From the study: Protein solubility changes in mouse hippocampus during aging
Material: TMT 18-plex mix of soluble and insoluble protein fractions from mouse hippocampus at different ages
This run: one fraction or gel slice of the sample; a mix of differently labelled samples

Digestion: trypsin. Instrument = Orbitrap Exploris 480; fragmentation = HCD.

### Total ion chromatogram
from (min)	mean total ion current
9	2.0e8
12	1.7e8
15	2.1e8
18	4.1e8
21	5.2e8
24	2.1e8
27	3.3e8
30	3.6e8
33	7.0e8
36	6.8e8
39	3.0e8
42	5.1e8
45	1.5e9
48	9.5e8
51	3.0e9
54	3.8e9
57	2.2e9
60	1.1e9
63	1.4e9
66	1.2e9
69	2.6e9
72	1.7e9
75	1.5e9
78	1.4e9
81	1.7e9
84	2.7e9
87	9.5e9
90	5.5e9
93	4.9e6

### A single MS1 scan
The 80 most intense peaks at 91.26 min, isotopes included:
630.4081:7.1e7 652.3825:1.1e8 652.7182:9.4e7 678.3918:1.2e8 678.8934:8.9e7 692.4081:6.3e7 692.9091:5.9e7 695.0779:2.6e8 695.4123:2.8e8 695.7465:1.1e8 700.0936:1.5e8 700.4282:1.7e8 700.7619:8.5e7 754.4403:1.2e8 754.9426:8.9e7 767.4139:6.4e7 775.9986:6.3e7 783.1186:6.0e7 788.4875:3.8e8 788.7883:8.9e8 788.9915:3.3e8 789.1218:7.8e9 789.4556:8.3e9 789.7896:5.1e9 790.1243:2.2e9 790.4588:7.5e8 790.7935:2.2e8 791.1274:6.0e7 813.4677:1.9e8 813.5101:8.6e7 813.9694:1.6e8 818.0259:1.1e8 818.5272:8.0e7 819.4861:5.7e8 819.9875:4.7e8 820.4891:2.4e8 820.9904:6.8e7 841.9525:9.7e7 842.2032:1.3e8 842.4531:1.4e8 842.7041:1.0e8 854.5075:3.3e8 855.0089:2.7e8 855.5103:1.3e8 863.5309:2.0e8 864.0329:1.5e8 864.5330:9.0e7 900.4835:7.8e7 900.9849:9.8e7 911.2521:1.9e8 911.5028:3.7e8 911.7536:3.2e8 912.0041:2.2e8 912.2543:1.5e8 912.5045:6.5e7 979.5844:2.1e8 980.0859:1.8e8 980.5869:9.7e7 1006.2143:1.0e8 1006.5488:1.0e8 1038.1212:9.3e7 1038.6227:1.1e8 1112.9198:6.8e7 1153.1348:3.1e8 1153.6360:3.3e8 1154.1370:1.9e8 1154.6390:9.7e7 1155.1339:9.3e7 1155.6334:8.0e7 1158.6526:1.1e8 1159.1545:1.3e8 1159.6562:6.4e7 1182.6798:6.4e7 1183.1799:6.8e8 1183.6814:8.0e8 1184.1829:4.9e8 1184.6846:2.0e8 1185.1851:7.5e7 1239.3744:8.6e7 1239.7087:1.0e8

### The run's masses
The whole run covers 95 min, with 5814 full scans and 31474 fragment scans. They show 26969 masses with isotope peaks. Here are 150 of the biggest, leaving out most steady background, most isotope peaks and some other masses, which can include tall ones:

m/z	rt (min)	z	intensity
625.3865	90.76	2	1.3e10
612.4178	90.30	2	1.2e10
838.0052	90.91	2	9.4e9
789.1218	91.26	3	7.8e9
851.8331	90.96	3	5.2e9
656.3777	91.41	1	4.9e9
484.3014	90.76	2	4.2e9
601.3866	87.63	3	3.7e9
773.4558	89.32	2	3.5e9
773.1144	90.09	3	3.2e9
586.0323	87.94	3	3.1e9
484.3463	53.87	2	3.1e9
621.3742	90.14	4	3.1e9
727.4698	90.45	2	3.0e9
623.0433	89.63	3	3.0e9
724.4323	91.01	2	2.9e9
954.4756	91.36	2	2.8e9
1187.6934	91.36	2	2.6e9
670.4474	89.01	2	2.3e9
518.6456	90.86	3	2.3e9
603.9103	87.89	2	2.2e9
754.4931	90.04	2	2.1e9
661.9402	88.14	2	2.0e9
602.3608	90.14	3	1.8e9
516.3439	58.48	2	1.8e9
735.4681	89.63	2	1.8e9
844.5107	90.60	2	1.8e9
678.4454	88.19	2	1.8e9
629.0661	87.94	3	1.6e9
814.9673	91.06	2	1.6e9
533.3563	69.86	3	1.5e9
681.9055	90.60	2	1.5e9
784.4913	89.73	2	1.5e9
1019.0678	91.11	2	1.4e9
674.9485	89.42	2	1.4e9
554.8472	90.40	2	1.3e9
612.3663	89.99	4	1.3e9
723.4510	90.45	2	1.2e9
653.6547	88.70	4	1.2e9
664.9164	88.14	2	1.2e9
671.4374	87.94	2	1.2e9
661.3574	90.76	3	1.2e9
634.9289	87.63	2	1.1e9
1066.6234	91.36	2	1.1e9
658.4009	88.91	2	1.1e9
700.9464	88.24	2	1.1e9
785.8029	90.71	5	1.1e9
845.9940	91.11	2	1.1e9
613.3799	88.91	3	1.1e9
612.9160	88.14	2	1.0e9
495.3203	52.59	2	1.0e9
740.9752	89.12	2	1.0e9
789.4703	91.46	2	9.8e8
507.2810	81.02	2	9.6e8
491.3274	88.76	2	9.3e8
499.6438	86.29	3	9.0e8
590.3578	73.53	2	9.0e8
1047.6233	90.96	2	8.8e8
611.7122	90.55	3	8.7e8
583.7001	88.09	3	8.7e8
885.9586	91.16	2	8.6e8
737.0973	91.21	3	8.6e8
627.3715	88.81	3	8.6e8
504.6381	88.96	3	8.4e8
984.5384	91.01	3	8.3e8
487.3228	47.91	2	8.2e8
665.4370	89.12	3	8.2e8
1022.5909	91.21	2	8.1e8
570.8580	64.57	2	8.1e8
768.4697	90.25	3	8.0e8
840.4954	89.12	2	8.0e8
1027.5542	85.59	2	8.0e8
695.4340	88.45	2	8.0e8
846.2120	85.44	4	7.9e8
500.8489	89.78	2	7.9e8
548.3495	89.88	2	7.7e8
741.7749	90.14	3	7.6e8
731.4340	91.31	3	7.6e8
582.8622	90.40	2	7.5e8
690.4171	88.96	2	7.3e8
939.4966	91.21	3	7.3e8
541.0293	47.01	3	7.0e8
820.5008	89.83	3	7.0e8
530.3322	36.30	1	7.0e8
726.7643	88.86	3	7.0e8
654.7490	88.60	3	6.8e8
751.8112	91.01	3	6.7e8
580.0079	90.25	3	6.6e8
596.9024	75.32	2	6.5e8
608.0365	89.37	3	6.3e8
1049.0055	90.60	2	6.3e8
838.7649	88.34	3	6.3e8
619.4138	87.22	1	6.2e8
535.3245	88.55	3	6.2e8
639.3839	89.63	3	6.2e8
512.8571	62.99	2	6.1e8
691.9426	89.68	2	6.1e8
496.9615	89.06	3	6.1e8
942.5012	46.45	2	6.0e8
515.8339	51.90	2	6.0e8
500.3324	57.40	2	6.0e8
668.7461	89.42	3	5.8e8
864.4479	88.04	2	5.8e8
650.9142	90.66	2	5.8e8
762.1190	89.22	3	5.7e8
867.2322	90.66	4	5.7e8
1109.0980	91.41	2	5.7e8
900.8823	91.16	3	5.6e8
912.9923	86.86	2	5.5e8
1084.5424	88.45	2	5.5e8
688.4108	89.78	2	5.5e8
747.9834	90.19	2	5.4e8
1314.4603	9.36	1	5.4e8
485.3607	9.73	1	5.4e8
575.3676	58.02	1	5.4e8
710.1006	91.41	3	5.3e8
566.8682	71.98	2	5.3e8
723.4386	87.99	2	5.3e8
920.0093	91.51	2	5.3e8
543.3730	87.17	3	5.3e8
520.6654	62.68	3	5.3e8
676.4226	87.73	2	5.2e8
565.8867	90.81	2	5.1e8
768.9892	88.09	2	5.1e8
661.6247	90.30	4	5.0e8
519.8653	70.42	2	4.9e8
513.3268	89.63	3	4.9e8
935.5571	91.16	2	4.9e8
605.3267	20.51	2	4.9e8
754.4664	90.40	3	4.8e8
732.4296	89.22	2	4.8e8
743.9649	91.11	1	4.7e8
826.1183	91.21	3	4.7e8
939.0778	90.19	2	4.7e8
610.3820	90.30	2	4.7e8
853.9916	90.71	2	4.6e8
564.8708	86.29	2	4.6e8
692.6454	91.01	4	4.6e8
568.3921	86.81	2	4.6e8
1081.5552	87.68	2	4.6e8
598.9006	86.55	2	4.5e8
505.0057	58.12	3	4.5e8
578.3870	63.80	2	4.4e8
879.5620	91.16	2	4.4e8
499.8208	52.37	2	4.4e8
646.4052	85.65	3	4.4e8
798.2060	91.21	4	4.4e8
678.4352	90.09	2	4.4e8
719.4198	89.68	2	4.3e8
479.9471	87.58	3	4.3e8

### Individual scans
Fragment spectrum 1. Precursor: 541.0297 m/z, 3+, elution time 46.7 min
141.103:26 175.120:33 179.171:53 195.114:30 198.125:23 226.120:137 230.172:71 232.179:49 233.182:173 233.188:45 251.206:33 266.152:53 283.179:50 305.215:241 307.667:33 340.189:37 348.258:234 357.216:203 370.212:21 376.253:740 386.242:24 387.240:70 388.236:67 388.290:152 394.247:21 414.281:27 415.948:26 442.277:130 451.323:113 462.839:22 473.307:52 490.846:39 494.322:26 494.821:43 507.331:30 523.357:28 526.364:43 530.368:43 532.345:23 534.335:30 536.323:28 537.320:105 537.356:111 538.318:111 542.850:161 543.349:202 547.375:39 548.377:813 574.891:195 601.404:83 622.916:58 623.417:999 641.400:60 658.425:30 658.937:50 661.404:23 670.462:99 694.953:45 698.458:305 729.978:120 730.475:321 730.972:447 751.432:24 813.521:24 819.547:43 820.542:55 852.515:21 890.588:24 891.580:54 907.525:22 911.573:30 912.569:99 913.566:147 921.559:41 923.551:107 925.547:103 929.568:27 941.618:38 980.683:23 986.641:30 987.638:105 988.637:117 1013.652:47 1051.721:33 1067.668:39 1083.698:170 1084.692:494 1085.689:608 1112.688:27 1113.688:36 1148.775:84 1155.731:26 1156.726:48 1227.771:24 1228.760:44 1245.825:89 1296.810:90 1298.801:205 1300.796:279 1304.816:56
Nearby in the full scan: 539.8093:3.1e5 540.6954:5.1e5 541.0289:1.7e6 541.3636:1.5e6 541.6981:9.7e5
Sequence: [TMTpro]-APPAK[TMTpro]PK[TMTpro] (prob. 99%)
Fragment annotation: {"451.323": "y(1)+", "548.377": "y(2)+", "980.683": "y(3)+", "490.846": "y(3)++", "1051.721": "y(4)+", "526.364": "y(4)++", "1148.775": "y(5)+", "574.891": "y(5)++", "1245.825": "y(6)+", "623.417": "y(6)++", "415.948": "y(6)+++", "376.253": "b(1)+", "473.307": "b(2)+", "641.400": "b(4)+", "537.356": "b(5)++", "530.368": "y(2)-H2O+", "348.258": "a(1)+", "266.152": "int(PPA)", "601.404": "int(PAK[TMTpro])", "698.458": "int(PPAK[TMTpro])", "305.215": "tag ion"}

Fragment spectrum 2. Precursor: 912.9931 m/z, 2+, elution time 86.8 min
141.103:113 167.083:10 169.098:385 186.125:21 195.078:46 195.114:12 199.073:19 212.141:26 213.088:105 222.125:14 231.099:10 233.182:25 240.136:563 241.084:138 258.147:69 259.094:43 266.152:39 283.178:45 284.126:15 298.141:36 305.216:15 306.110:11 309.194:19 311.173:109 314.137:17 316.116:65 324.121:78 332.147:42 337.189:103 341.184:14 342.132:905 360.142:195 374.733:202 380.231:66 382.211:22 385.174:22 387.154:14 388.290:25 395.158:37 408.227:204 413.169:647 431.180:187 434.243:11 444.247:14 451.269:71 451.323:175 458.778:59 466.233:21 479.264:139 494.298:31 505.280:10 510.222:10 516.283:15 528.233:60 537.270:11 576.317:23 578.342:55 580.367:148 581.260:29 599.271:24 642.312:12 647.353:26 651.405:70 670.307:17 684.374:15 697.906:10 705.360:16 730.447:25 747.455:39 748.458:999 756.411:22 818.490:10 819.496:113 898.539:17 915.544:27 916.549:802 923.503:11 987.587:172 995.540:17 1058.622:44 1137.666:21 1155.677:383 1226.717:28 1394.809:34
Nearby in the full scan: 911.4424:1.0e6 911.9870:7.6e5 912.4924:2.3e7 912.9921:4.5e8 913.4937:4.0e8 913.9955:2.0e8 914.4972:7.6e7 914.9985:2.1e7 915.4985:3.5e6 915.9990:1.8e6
Sequence: [Acetyl]-SETAPAAPAAPAPAEK[TMTpro] (prob. 99%)
Fragment annotation: {"451.323": "y(1)+", "580.367": "y(2)+", "651.405": "y(3)+", "748.458": "y(4)+", "819.496": "y(5)+", "916.549": "y(6)+", "987.587": "y(7)+", "1058.622": "y(8)+", "1155.677": "y(9)+", "578.342": "y(9)++", "1226.717": "y(10)+", "1394.809": "y(12)+", "697.906": "y(12)++", "259.094": "b(2)+", "360.142": "b(3)+", "431.180": "b(4)+", "528.233": "b(5)+", "599.271": "b(6)+", "670.307": "b(7)+", "730.447": "y(4)-H2O+", "898.539": "y(6)-H2O+", "1137.666": "y(9)-H2O+", "241.084": "b(2)-H2O+", "342.132": "b(3)-H2O+", "413.169": "b(4)-H2O+", "510.222": "b(5)-H2O+", "581.260": "b(6)-H2O+", "231.099": "a(2)+", "332.147": "a(3)+", "642.312": "a(7)+", "141.103": "int(AP-CO)", "169.098": "int(AP)", "240.136": "int(APA)", "266.152": "int(PAP)", "298.141": "int(PAE)", "311.173": "int(APAA)", "337.189": "int(PAAP)", "341.184": "int(TAPA)", "408.227": "int(PAAPA)", "466.233": "int(PAPAE)", "479.264": "int(PAAPAA)", "505.280": "int(PAAPAP)", "305.216": "tag ion"}

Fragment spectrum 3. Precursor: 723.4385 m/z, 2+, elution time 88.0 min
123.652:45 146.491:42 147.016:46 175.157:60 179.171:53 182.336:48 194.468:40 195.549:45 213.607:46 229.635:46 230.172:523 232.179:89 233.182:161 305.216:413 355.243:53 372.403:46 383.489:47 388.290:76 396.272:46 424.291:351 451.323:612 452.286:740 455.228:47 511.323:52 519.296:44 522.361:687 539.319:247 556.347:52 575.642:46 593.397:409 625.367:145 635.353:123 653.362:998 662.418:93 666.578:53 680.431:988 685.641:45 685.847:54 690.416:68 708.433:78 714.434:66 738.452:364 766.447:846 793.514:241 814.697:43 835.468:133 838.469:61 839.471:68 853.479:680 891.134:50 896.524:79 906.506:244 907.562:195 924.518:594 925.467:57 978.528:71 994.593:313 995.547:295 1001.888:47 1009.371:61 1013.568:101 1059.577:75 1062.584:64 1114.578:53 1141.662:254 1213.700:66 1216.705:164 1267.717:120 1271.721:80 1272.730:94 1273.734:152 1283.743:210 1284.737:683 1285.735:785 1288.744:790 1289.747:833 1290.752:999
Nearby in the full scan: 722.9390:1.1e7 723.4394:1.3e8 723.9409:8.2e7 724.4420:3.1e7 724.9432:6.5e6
Sequence: [TMTpro]-FSNISAAK[TMTpro] (prob. 99%)
Fragment annotation: {"451.323": "y(1)+", "522.361": "y(2)+", "593.397": "y(3)+", "680.431": "y(4)+", "793.514": "y(5)+", "907.562": "y(6)+", "994.593": "y(7)+", "452.286": "b(1)+", "539.319": "b(2)+", "653.362": "b(3)+", "766.447": "b(4)+", "853.479": "b(5)+", "924.518": "b(6)+", "995.547": "b(7)+", "662.418": "y(4)-H2O+", "635.353": "b(3)-H2O+", "835.468": "b(5)-H2O+", "906.506": "b(6)-H2O+", "978.528": "b(7)-NH3+", "424.291": "a(1)+", "511.323": "a(2)+", "625.367": "a(3)+", "738.452": "a(4)+", "896.524": "a(6)+", "714.434": "p-H2O++", "305.216": "tag ion"}

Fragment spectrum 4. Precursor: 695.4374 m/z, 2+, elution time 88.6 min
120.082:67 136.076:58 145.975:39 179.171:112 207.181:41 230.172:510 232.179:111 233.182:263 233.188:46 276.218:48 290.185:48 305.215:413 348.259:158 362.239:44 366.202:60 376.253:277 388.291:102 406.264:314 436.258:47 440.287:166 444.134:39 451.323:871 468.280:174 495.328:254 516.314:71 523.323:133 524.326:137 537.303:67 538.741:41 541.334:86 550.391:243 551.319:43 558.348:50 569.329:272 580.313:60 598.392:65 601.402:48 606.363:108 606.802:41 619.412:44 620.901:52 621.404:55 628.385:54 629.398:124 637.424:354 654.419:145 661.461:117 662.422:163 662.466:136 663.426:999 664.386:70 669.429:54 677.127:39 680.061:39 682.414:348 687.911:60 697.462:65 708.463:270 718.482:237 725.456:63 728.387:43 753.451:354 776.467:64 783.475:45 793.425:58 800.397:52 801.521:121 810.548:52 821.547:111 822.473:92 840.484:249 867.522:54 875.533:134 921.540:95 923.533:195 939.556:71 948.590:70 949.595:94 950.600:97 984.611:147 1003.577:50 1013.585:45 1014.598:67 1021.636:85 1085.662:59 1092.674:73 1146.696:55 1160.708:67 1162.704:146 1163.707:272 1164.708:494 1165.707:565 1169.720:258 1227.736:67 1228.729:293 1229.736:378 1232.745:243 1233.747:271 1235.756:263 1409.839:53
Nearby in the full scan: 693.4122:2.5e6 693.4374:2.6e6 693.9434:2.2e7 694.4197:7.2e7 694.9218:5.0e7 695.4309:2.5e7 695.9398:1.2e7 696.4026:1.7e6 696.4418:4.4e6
Sequence: [TMTpro]-TYLASVK[TMTpro] (prob. 99%)
Fragment annotation: {"451.323": "y(1)+", "550.391": "y(2)+", "637.424": "y(3)+", "708.463": "y(4)+", "821.547": "y(5)+", "984.611": "y(6)+", "406.264": "b(1)+", "569.329": "b(2)+", "682.414": "b(3)+", "753.451": "b(4)+", "840.484": "b(5)+", "939.556": "b(6)+", "619.412": "y(3)-H2O+", "551.319": "b(2)-H2O+", "822.473": "b(5)-H2O+", "921.540": "b(6)-H2O+", "541.334": "a(2)+", "654.419": "a(3)+", "725.456": "a(4)+", "136.076": "imm(Y)", "305.215": "tag ion"}

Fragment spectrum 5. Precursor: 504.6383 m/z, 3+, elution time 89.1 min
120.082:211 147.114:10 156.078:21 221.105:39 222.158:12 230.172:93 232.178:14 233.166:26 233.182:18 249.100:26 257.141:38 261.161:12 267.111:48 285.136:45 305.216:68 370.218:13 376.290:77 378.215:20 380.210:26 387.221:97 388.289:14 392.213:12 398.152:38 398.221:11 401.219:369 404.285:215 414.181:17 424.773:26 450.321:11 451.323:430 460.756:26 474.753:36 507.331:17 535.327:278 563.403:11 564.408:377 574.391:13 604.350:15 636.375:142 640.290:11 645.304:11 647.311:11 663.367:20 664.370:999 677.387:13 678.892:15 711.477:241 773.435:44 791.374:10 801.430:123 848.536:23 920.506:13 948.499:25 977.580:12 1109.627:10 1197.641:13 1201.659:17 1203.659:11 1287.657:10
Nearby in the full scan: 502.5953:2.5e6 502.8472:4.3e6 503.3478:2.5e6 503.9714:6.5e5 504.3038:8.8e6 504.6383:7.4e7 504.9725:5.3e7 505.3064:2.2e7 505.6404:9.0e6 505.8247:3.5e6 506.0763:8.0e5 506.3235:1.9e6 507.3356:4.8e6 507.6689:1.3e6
Sequence: [TMTpro]-VMEHFIK[TMTpro] (prob. 99%)
Fragment annotation: {"451.323": "y(1)+", "564.408": "y(2)+", "711.477": "y(3)+", "848.536": "y(4)+", "424.773": "y(4)++", "977.580": "y(5)+", "404.285": "b(1)+", "535.327": "b(2)+", "664.370": "b(3)+", "801.430": "b(4)+", "401.219": "b(4)++", "948.499": "b(5)+", "474.753": "b(5)++", "392.213": "b(4)-H2O++", "376.290": "a(1)+", "507.331": "a(2)+", "636.375": "a(3)+", "773.435": "a(4)+", "920.506": "a(5)+", "233.166": "int(FI-CO)", "249.100": "int(EH-H2O)", "257.141": "int(HF-CO)", "261.161": "int(FI)", "267.111": "int(EH)", "285.136": "int(HF)", "398.152": "int(MEH)", "398.221": "int(HFI)", "414.181": "int(EHF)", "120.082": "imm(F)", "305.216": "tag ion"}

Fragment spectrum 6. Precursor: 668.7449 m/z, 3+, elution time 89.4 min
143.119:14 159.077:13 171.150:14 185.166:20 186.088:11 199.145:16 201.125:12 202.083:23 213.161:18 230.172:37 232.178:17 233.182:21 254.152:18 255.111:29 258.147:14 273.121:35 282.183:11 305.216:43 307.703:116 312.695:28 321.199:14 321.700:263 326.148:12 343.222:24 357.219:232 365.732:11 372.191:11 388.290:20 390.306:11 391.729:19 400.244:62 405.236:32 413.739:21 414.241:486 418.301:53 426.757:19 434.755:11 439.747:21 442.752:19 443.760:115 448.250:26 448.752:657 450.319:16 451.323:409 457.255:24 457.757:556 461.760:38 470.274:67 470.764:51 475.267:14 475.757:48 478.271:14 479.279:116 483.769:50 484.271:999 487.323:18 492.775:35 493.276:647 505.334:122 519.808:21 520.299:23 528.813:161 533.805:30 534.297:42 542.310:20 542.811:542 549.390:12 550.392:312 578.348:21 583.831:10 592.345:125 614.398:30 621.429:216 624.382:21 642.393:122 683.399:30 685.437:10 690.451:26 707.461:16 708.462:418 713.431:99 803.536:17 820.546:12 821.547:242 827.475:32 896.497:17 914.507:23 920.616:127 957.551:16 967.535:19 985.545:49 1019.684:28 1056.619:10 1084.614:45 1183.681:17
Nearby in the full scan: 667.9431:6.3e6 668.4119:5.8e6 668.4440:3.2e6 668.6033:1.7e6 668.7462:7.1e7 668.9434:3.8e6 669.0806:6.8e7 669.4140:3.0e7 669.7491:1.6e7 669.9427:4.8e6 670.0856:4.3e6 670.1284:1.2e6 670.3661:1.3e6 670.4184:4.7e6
Sequence: [TMTpro]-LSHANSAVVLSAVK[TMTpro] (prob. 99%)
Fragment annotation: {"451.323": "y(1)+", "550.392": "y(2)+", "621.429": "y(3)+", "708.462": "y(4)+", "821.547": "y(5)+", "920.616": "y(6)+", "1019.684": "y(7)+", "418.301": "b(1)+", "505.334": "b(2)+", "642.393": "b(3)+", "321.700": "b(3)++", "713.431": "b(4)+", "357.219": "b(4)++", "827.475": "b(5)+", "414.241": "b(5)++", "914.507": "b(6)+", "457.757": "b(6)++", "985.545": "b(7)+", "493.276": "b(7)++", "1084.614": "b(8)+", "542.811": "b(8)++", "1183.681": "b(9)+", "592.345": "b(9)++", "690.451": "y(4)-H2O+", "803.536": "y(5)-H2O+", "487.323": "b(2)-H2O+", "624.382": "b(3)-H2O+", "312.695": "b(3)-H2O++", "405.236": "b(5)-H2O++", "896.497": "b(6)-H2O+", "448.752": "b(6)-H2O++", "967.535": "b(7)-H2O+", "484.271": "b(7)-H2O++", "533.805": "b(8)-H2O++", "534.297": "b(8)-NH3++", "583.831": "b(9)-NH3++", "683.399": "b(11)-H2O++", "390.306": "a(1)+", "614.398": "a(3)+", "685.437": "a(4)+", "957.551": "a(7)+", "1056.619": "a(8)+", "159.077": "int(SA)", "171.150": "int(VV-CO)", "185.166": "int(VL-CO)", "186.088": "int(AN)", "199.145": "int(VV)", "201.125": "int(LS)", "202.083": "int(NS)", "213.161": "int(VL)", "255.111": "int(ANS-H2O)", "258.147": "int(SAV)", "273.121": "int(ANS)", "372.191": "int(NSAV)", "305.216": "tag ion"}

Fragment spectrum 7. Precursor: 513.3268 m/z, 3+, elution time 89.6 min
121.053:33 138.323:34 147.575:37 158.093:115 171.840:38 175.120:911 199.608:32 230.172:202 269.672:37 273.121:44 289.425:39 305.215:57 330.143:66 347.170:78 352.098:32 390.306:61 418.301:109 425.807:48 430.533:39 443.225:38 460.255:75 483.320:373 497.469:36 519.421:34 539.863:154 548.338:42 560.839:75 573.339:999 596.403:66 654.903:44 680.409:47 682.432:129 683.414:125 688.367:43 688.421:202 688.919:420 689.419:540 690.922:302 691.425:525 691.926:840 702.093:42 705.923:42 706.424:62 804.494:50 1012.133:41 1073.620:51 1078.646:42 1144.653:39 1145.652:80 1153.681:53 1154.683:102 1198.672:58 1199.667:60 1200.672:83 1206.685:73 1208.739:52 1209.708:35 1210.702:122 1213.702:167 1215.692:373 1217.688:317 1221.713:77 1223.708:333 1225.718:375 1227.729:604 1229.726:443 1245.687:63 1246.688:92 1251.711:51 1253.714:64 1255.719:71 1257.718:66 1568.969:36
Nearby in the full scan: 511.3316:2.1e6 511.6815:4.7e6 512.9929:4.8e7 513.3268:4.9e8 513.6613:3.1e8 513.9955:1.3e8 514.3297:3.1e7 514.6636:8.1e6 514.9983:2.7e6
Sequence: [TMTpro]-IK[TMTpro]DILGDR (prob. 99%)
Fragment annotation: {"175.120": "y(1)+", "347.170": "y(3)+", "460.255": "y(4)+", "573.339": "y(5)+", "688.367": "y(6)+", "560.839": "y(7)++", "418.301": "b(1)+", "425.807": "b(2)++", "483.320": "b(3)++", "539.863": "b(4)++", "596.403": "b(5)++", "682.432": "b(7)++", "158.093": "y(1)-NH3+", "273.121": "y(2)-NH3+", "330.143": "y(3)-NH3+", "443.225": "y(4)-NH3+", "390.306": "a(1)+", "305.215": "tag ion"}

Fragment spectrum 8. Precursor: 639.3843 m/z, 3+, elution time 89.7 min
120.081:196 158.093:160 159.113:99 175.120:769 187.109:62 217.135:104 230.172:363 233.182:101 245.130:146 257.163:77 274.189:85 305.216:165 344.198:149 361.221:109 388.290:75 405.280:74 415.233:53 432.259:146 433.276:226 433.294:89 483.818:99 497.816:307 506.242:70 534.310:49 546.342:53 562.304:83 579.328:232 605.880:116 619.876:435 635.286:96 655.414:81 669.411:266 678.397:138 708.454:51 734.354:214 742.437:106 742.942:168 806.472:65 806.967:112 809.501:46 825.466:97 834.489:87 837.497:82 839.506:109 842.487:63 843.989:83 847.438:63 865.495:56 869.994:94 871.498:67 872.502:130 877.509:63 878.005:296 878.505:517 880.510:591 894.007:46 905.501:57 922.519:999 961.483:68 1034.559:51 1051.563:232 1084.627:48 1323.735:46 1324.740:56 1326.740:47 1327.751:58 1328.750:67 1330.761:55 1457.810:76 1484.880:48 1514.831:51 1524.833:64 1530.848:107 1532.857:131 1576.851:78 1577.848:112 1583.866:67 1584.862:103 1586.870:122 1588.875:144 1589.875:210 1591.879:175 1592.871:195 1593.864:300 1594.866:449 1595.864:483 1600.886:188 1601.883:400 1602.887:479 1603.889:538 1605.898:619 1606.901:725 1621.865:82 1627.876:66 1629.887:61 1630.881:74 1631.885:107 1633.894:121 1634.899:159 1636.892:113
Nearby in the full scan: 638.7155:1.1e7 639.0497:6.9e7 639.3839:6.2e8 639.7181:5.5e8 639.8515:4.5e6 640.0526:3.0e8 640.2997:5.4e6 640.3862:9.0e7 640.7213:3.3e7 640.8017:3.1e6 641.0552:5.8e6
Sequence: [TMTpro]-QK[TMTpro]EPFVFASVR (prob. 99%)
Fragment annotation: {"175.120": "y(1)+", "274.189": "y(2)+", "361.221": "y(3)+", "432.259": "y(4)+", "579.328": "y(5)+", "678.397": "y(6)+", "825.466": "y(7)+", "922.519": "y(8)+", "1051.563": "y(9)+", "742.437": "y(10)++", "433.276": "b(1)+", "433.294": "b(2)++", "497.816": "b(3)++", "546.342": "b(4)++", "619.876": "b(5)++", "669.411": "b(6)++", "1484.880": "b(7)+", "742.942": "b(7)++", "158.093": "y(1)-NH3+", "257.163": "y(2)-NH3+", "344.198": "y(3)-NH3+", "415.233": "y(4)-NH3+", "562.304": "y(5)-NH3+", "905.501": "y(8)-NH3+", "405.280": "a(1)+", "806.472": "int(K[TMTpro]EPF)", "120.081": "imm(F)", "305.216": "tag ion"}

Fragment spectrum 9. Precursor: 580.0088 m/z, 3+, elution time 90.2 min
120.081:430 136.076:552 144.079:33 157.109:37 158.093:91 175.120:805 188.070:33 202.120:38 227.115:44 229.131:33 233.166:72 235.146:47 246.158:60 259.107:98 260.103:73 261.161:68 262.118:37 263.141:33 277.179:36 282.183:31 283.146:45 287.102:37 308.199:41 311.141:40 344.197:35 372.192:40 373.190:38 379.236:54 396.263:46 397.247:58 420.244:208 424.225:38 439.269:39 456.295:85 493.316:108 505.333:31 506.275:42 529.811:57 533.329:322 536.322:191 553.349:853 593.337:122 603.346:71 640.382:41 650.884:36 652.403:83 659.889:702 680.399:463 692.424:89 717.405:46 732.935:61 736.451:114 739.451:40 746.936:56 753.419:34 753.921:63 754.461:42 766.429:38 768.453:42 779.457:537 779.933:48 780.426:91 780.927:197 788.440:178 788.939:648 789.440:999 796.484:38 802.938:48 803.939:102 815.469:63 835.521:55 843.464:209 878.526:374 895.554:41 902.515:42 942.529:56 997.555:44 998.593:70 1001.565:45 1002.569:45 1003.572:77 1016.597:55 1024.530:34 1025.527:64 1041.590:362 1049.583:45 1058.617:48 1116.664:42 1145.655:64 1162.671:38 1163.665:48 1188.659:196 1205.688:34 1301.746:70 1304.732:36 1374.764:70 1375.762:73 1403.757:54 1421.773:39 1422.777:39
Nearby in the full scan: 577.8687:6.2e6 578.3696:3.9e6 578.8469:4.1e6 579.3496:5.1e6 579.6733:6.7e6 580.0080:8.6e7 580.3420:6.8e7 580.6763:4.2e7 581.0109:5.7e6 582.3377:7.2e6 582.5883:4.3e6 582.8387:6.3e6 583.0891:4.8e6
Sequence: [TMTpro]-DLFYVSRPPLAR (prob. 99%)
Fragment annotation: {"175.120": "y(1)+", "246.158": "y(2)+", "456.295": "y(4)+", "553.349": "y(5)+", "277.179": "y(5)++", "796.484": "y(7)+", "895.554": "y(8)+", "1058.617": "y(9)+", "529.811": "y(9)++", "1205.688": "y(10)+", "603.346": "y(10)++", "659.889": "y(11)++", "420.244": "b(1)+", "533.329": "b(2)+", "680.399": "b(3)+", "843.464": "b(4)+", "942.529": "b(5)+", "593.337": "b(7)++", "746.936": "b(10)++", "157.109": "y(1)-H2O+", "158.093": "y(1)-NH3+", "229.131": "y(2)-NH3+", "439.269": "y(4)-NH3+", "536.322": "y(5)-NH3+", "692.424": "y(6)-NH3+", "779.457": "y(7)-NH3+", "878.526": "y(8)-NH3+", "1041.590": "y(9)-NH3+", "1188.659": "y(10)-NH3+", "1301.746": "y(11)-NH3+", "650.884": "y(11)-H2O++", "505.333": "a(2)+", "652.403": "a(3)+", "815.469": "a(4)+", "233.166": "int(LF-CO)", "235.146": "int(YV-CO)", "261.161": "int(LF)", "263.141": "int(YV)", "282.183": "int(PLA)", "283.146": "int(FY-CO)", "308.199": "int(PPL)", "311.141": "int(FY)", "379.236": "int(PPLA)", "424.225": "int(LFY)", "506.275": "int(YVSR)", "120.081": "imm(F)", "136.076": "imm(Y)"}

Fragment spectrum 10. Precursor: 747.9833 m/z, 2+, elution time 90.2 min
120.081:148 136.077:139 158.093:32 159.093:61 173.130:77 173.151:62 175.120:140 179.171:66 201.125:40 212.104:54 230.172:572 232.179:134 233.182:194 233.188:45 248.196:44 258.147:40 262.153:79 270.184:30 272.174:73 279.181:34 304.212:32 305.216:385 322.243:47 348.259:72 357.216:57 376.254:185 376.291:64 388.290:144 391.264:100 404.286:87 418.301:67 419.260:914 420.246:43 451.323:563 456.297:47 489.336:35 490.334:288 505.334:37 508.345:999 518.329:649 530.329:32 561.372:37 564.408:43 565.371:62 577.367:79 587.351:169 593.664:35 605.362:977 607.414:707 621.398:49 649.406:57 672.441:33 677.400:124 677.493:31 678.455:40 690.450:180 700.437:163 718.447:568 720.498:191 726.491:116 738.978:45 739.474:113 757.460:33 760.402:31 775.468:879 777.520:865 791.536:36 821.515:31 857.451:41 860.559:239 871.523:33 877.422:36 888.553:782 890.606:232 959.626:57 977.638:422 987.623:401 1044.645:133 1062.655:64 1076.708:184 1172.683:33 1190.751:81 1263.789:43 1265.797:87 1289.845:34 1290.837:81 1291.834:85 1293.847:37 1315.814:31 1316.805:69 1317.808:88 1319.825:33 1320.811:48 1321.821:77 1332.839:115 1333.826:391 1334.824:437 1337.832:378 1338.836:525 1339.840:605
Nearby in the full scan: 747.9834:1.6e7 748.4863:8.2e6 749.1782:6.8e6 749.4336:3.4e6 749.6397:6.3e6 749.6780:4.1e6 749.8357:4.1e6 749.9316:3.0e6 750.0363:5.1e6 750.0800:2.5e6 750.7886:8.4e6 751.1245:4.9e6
Sequence: [TMTpro]-NVSIGIVGK[TMTpro] (prob. 99%)
Fragment annotation: {"451.323": "y(1)+", "508.345": "y(2)+", "607.414": "y(3)+", "720.498": "y(4)+", "777.520": "y(5)+", "890.606": "y(6)+", "977.638": "y(7)+", "1076.708": "y(8)+", "419.260": "b(1)+", "518.329": "b(2)+", "605.362": "b(3)+", "718.447": "b(4)+", "775.468": "b(5)+", "888.553": "b(6)+", "987.623": "b(7)+", "1044.645": "b(8)+", "959.626": "y(7)-H2O+", "587.351": "b(3)-H2O+", "700.437": "b(4)-H2O+", "757.460": "b(5)-H2O+", "871.523": "b(6)-NH3+", "391.264": "a(1)+", "490.334": "a(2)+", "577.367": "a(3)+", "690.450": "a(4)+", "860.559": "a(6)+", "738.978": "p-H2O++", "739.474": "p-NH3++", "173.130": "int(SI-CO)", "201.125": "int(SI)", "258.147": "int(SIG)", "270.184": "int(GIV)", "357.216": "int(VSIG)", "305.216": "tag ion"}

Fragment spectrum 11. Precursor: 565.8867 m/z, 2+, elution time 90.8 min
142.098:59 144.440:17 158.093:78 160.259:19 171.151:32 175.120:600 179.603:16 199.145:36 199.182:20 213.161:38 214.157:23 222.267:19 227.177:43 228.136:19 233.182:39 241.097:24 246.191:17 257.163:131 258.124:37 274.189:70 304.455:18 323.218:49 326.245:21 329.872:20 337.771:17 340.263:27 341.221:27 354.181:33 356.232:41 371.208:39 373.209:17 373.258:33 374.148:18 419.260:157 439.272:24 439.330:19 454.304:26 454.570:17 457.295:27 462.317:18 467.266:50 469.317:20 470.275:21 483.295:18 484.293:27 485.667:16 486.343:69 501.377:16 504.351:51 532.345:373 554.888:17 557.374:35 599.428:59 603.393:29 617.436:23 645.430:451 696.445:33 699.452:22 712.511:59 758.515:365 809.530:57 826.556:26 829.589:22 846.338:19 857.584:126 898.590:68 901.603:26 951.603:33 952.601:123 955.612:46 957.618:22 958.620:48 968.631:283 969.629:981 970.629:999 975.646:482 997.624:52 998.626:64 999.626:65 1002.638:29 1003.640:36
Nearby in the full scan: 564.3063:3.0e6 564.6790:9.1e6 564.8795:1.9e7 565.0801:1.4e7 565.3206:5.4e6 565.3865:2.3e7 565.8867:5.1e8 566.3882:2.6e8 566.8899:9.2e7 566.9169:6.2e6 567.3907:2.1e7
Sequence: [TMTpro]-NLILVVR (prob. 99%)
Fragment annotation: {"175.120": "y(1)+", "274.189": "y(2)+", "373.258": "y(3)+", "486.343": "y(4)+", "599.428": "y(5)+", "712.511": "y(6)+", "419.260": "b(1)+", "532.345": "b(2)+", "645.430": "b(3)+", "758.515": "b(4)+", "857.584": "b(5)+", "158.093": "y(1)-NH3+", "257.163": "y(2)-NH3+", "356.232": "y(3)-NH3+", "469.317": "y(4)-NH3+", "504.351": "a(2)+", "617.436": "a(3)+", "829.589": "a(5)+", "557.374": "p-NH3++", "326.245": "int(ILV)", "340.263": "int(LIL)", "439.330": "int(LILV)"}

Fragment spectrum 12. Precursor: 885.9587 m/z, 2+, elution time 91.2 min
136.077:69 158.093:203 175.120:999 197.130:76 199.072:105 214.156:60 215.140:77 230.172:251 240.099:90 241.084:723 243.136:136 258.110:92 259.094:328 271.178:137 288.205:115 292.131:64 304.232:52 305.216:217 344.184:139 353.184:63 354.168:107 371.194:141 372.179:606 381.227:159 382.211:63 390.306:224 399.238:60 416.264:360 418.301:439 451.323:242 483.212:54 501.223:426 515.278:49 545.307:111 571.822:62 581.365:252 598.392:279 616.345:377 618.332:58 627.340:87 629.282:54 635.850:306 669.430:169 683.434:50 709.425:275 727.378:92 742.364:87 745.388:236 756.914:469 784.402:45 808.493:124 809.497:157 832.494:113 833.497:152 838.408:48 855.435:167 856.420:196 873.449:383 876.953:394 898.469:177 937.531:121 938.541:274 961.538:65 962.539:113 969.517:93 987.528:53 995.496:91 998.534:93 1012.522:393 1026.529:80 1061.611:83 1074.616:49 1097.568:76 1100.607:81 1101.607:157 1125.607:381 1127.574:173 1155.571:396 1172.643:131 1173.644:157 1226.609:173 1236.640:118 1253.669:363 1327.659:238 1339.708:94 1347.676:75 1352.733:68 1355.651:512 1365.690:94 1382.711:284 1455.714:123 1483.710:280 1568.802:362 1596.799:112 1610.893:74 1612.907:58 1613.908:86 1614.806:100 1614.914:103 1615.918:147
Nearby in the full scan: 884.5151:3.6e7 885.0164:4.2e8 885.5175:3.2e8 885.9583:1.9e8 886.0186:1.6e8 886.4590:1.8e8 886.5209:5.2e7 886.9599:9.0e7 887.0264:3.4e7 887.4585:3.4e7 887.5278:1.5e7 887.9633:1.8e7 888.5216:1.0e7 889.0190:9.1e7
Sequence: [Acetyl]-SELEQLRQEAEQLR (prob. 99%)
Fragment annotation: {"175.120": "y(1)+", "288.205": "y(2)+", "416.264": "y(3)+", "545.307": "y(4)+", "616.345": "y(5)+", "745.388": "y(6)+", "873.449": "y(7)+", "515.278": "y(8)++", "571.822": "y(9)++", "635.850": "y(10)++", "756.914": "y(12)++", "259.094": "b(2)+", "372.179": "b(3)+", "501.223": "b(4)+", "629.282": "b(5)+", "742.364": "b(6)+", "898.469": "b(7)+", "1026.529": "b(8)+", "1155.571": "b(9)+", "1226.609": "b(10)+", "1355.651": "b(11)+", "1483.710": "b(12)+", "1596.799": "b(13)+", "158.093": "y(1)-NH3+", "271.178": "y(2)-NH3+", "399.238": "y(3)-NH3+", "727.378": "y(6)-H2O+", "855.435": "y(7)-H2O+", "856.420": "y(7)-NH3+", "1012.522": "y(8)-NH3+", "1125.607": "y(9)-NH3+", "1253.669": "y(10)-NH3+", "627.340": "y(10)-NH3++", "1382.711": "y(11)-NH3+", "241.084": "b(2)-H2O+", "354.168": "b(3)-H2O+", "483.212": "b(4)-H2O+", "344.184": "a(3)+", "998.534": "a(8)+", "1127.574": "a(9)+", "1327.659": "a(11)+", "1455.714": "a(12)+", "1568.802": "a(13)+", "876.953": "p-H2O++", "215.140": "int(EL-CO)", "240.099": "int(EQ-H2O)", "243.136": "int(EL)", "258.110": "int(EQ)", "353.184": "int(LEQ-H2O)", "371.194": "int(LEQ)"}

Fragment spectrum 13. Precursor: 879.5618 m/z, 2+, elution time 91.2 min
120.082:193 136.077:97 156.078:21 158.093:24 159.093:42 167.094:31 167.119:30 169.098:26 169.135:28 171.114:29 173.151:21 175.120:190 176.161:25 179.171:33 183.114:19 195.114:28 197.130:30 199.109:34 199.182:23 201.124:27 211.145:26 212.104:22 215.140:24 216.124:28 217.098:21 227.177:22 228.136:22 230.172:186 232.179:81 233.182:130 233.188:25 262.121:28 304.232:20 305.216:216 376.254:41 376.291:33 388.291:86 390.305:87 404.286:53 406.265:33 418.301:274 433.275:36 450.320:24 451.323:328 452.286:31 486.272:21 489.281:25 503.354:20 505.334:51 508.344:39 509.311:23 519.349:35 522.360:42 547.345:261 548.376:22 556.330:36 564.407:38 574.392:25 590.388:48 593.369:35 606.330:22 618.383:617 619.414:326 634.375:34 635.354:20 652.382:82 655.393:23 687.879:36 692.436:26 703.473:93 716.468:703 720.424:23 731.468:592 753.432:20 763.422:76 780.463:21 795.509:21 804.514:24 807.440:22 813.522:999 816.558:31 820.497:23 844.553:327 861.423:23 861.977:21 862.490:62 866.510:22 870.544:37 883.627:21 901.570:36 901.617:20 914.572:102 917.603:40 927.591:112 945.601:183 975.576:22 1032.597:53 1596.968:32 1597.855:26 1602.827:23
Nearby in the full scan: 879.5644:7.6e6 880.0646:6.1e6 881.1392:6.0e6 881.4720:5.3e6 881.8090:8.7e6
Sequence: [TMTpro]-LEAIITPPPAK[TMTpro] (prob. 99%)
Fragment annotation: {"451.323": "y(1)+", "522.360": "y(2)+", "619.414": "y(3)+", "716.468": "y(4)+", "813.522": "y(5)+", "914.572": "y(6)+", "418.301": "b(1)+", "547.345": "b(2)+", "618.383": "b(3)+", "731.468": "b(4)+", "844.553": "b(5)+", "945.601": "b(6)+", "505.334": "y(2)-NH3+", "927.591": "b(6)-H2O+", "390.305": "a(1)+", "519.349": "a(2)+", "590.388": "a(3)+", "703.473": "a(4)+", "816.558": "a(5)+", "917.603": "a(6)+", "167.119": "int(PP-CO)", "169.098": "int(PA)", "171.114": "int(TP-CO)", "195.114": "int(PP)", "197.130": "int(IT-H2O)", "199.109": "int(TP)", "199.182": "int(II-CO)", "215.140": "int(IT)", "227.177": "int(II)", "305.216": "tag ion"}

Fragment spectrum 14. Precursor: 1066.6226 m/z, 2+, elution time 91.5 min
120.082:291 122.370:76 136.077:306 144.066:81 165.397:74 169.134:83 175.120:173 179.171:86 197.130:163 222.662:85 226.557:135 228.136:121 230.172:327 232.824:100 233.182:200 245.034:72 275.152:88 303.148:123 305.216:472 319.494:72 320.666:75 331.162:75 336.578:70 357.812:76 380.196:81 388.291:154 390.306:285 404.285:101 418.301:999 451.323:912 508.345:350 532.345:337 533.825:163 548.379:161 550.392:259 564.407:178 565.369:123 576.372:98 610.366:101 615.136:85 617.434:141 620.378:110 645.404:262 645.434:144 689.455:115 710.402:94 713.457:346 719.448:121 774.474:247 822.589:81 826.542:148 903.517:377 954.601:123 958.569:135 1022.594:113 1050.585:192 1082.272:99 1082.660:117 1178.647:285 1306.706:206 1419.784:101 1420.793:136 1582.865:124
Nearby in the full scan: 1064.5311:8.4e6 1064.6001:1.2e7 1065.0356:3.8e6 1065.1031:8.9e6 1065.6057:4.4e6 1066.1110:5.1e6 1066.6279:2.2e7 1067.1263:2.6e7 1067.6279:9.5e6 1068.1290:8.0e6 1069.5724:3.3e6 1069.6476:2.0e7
Sequence: [TMTpro]-LNLEEFQQLYVK[TMTpro] (prob. 99%)
Fragment annotation: {"451.323": "y(1)+", "550.392": "y(2)+", "713.457": "y(3)+", "826.542": "y(4)+", "954.601": "y(5)+", "1082.660": "y(6)+", "418.301": "b(1)+", "532.345": "b(2)+", "645.434": "b(3)+", "774.474": "b(4)+", "903.517": "b(5)+", "1050.585": "b(6)+", "1178.647": "b(7)+", "1306.706": "b(8)+", "1419.784": "b(9)+", "1582.865": "b(10)+", "390.306": "a(1)+", "617.434": "a(3)+", "1022.594": "a(6)+", "228.136": "int(NL)", "120.082": "imm(F)", "136.077": "imm(Y)", "305.216": "tag ion", "1420.793": "b(9)+ 13C"}

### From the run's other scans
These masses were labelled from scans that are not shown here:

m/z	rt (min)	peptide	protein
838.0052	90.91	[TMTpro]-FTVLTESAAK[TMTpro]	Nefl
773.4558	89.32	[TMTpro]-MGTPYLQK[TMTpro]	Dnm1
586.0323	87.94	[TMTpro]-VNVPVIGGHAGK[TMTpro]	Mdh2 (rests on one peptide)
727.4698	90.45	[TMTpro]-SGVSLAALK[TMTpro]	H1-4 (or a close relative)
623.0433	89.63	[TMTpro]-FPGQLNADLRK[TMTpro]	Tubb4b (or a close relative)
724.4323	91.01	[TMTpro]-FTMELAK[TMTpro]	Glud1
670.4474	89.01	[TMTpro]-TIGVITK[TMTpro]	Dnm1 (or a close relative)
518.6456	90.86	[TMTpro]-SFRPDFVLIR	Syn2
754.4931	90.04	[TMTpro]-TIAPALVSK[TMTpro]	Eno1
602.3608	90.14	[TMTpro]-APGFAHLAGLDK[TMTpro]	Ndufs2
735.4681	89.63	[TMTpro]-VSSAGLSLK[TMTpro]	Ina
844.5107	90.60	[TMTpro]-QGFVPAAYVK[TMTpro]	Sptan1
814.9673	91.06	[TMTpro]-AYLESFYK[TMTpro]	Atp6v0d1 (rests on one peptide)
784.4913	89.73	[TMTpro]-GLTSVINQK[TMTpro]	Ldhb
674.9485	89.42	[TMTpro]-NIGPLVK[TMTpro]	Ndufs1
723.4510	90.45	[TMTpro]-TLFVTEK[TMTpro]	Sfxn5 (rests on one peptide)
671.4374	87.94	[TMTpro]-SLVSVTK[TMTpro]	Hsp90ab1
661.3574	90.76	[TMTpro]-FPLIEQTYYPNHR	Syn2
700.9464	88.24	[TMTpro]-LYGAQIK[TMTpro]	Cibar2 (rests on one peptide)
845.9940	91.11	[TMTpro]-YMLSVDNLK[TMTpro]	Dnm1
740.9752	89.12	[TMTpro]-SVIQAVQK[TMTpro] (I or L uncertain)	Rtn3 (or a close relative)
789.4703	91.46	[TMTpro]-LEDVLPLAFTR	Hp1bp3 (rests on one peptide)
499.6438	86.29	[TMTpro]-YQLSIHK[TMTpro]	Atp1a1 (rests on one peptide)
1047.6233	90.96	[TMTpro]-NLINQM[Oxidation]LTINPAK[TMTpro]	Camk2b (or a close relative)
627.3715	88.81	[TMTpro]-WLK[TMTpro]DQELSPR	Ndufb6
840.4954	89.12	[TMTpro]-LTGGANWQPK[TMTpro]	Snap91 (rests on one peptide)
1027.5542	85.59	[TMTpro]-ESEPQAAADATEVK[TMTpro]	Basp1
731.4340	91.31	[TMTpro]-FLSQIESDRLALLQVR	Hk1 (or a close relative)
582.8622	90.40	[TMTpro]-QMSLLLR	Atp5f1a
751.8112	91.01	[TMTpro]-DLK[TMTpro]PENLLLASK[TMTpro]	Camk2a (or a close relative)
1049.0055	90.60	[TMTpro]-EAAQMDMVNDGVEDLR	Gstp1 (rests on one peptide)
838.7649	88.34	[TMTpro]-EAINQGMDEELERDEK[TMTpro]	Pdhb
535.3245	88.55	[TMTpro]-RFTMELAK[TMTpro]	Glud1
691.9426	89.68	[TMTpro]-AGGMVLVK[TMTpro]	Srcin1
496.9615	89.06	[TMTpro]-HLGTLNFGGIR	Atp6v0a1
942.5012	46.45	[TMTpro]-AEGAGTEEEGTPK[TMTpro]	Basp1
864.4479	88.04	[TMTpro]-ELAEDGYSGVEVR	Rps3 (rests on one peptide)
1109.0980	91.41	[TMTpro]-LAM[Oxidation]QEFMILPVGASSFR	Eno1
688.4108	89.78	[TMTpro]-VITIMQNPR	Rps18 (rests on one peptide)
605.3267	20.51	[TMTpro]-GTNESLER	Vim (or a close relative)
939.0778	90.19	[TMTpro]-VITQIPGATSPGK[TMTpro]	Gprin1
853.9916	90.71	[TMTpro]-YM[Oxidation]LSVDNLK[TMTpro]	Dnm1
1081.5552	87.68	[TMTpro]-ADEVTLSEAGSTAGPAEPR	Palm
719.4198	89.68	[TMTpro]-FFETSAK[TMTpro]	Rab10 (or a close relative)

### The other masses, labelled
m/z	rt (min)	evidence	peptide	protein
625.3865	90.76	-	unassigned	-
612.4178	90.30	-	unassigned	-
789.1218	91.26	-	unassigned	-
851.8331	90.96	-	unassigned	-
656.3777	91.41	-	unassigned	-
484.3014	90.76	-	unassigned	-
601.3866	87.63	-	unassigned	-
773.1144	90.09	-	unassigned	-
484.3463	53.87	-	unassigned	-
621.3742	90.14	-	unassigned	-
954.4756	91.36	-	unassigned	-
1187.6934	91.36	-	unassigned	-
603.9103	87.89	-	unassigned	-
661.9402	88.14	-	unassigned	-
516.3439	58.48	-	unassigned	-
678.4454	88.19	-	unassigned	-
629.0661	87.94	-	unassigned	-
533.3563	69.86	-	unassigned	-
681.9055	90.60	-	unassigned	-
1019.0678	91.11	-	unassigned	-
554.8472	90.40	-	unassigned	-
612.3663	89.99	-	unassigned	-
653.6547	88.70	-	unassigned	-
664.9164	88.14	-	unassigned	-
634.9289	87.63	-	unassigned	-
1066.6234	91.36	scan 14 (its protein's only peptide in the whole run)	[TMTpro]-LNLEEFQQLYVK[TMTpro]	Vsnl1 (rests on one peptide)
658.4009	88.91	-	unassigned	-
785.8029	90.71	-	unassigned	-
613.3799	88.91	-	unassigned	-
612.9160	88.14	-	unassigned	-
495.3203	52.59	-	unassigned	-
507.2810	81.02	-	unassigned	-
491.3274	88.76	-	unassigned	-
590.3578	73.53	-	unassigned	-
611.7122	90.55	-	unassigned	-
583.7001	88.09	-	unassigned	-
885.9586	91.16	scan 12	[Acetyl]-SELEQLRQEAEQLR	Gnb2 (or a close relative)
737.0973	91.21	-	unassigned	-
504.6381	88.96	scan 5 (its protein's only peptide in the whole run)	[TMTpro]-VMEHFIK[TMTpro]	Hspa5 (rests on one peptide)
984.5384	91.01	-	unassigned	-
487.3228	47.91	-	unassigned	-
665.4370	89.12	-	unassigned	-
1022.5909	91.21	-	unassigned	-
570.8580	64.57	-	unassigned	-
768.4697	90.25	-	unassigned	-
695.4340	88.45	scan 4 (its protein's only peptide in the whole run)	[TMTpro]-TYLASVK[TMTpro]	Bin1 (rests on one peptide)
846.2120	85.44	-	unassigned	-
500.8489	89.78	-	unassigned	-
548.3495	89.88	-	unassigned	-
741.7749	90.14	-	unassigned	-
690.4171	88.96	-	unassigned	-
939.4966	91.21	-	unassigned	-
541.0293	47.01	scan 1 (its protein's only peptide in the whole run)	[TMTpro]-APPAK[TMTpro]PK[TMTpro]	Mobp (rests on one peptide)
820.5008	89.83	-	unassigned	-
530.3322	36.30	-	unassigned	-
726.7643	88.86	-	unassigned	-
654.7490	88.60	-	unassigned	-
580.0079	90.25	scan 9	[TMTpro]-DLFYVSRPPLAR	Syngap1
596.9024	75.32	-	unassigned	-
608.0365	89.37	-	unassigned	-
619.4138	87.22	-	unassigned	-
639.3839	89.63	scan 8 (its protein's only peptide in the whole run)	[TMTpro]-QK[TMTpro]EPFVFASVR	Ncdn (rests on one peptide)
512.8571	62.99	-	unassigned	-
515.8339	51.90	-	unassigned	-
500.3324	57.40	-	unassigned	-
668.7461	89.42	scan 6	[TMTpro]-LSHANSAVVLSAVK[TMTpro]	Ap2b1 (or a close relative)
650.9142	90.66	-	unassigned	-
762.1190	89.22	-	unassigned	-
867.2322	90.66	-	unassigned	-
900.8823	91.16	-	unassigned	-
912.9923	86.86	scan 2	[Acetyl]-SETAPAAPAAPAPAEK[TMTpro]	H1-4
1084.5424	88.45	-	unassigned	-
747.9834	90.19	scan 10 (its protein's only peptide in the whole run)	[TMTpro]-NVSIGIVGK[TMTpro]	Psma1 (rests on one peptide)
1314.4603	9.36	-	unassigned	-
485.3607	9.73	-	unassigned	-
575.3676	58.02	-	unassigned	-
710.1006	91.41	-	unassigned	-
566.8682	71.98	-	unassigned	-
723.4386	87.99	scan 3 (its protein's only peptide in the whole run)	[TMTpro]-FSNISAAK[TMTpro]	Cct4 (rests on one peptide)
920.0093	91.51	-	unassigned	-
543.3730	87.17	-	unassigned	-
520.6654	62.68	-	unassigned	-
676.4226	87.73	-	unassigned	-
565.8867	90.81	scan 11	[TMTpro]-NLILVVR	Cltc
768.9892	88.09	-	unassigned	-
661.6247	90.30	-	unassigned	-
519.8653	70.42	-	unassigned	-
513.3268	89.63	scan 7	[TMTpro]-IK[TMTpro]DILGDR	Maob
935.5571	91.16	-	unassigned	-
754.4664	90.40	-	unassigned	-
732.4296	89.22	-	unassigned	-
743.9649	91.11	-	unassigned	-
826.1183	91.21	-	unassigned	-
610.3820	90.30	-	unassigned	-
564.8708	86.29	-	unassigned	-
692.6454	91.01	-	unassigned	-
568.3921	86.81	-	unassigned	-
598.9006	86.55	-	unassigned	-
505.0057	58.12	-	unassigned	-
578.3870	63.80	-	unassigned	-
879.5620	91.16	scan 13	[TMTpro]-LEAIITPPPAK[TMTpro]	Macroh2a1
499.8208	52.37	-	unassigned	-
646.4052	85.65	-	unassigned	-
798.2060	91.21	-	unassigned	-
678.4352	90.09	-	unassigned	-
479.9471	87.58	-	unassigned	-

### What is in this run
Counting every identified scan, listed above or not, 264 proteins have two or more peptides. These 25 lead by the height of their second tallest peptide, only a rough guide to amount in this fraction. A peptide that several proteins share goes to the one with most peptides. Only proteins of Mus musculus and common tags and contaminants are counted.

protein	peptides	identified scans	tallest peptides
Dynamin-1 (Dnm1, P39053)	4	10	3.5e9 2.3e9 1.1e9
Synapsin-2 (Syn2, Q64332)	2	4	2.3e9 1.2e9
Glutamate dehydrogenase 1, mitochondrial (Glud1, P26443)	2	6	2.9e9 6.2e8
Brain acid soluble protein 1 (Basp1, Q91XV3)	3	32	8.0e8 6.0e8 2.3e5
AP-2 complex subunit beta (Ap2b1, Q9DBG3)	3	4	1.8e9 5.8e8 2.3e6
Alpha-enolase (Eno1, P17182)	2	2	2.1e9 5.7e8
Histone H1.4 (H1-4, P43274)	5	13	3.0e9 5.5e8 5.3e7
Tubulin beta-4B chain (Tubb4b, P68372)	4	5	3.0e9 4.2e8 6.7e7
Alpha-internexin (Ina, P46660)	2	7	1.8e9 4.0e8
Pyruvate dehydrogenase E1 component subunit beta, mitochondrial (Pdhb, Q9D051)	2	8	6.3e8 3.9e8
Glyceraldehyde-3-phosphate dehydrogenase (Gapdh, P16858)	3	11	3.0e9 3.7e8 5.0e6
NADH-ubiquinone oxidoreductase 75 kDa subunit, mitochondrial (Ndufs1, Q91VD9)	3	4	1.4e9 3.3e8 1.8e7
SRC kinase signaling inhibitor 1 (Srcin1, Q9QWI6)	6	13	6.1e8 2.0e8 1.1e7
Calcium/calmodulin-dependent protein kinase type II subunit alpha (Camk2a, P11798)	4	5	6.7e8 2.0e8 1.1e7
14-3-3 protein beta/alpha (Ywhab, Q9CQV8)	2	28	3.6e8 1.7e8
L-lactate dehydrogenase B chain (Ldhb, P16125)	3	15	1.5e9 1.7e8 3.1e7
Coronin-1C (Coro1c, Q9WUM4)	3	10	1.9e8 1.6e8 9.7e7
V-type proton ATPase 116 kDa subunit a 1 (Atp6v0a1, Q9Z1G4)	3	7	6.1e8 1.4e8 5.2e5
Nucleolin (Ncl, P09405)	6	9	3.4e8 1.0e8 8.6e6
Guanine nucleotide-binding protein G(I)/G(S)/G(T) subunit beta-2 (Gnb2, P62880) (or a close relative)	2	5	8.6e8 9.7e7
Spectrin beta chain, non-erythrocytic 1 (Sptbn1, Q62261)	8	18	1.9e8 9.2e7 5.0e7
T-complex protein 1 subunit theta (Cct8, P42932)	2	3	5.7e8 8.1e7
NADH dehydrogenase [ubiquinone] iron-sulfur protein 2, mitochondrial (Ndufs2, Q91WD5)	2	3	1.8e9 7.6e7
Paralemmin-1 (Palm, Q9Z0P4)	2	6	4.6e8 7.0e7
Vimentin (Vim, P20152)	2	13	4.9e8 6.2e7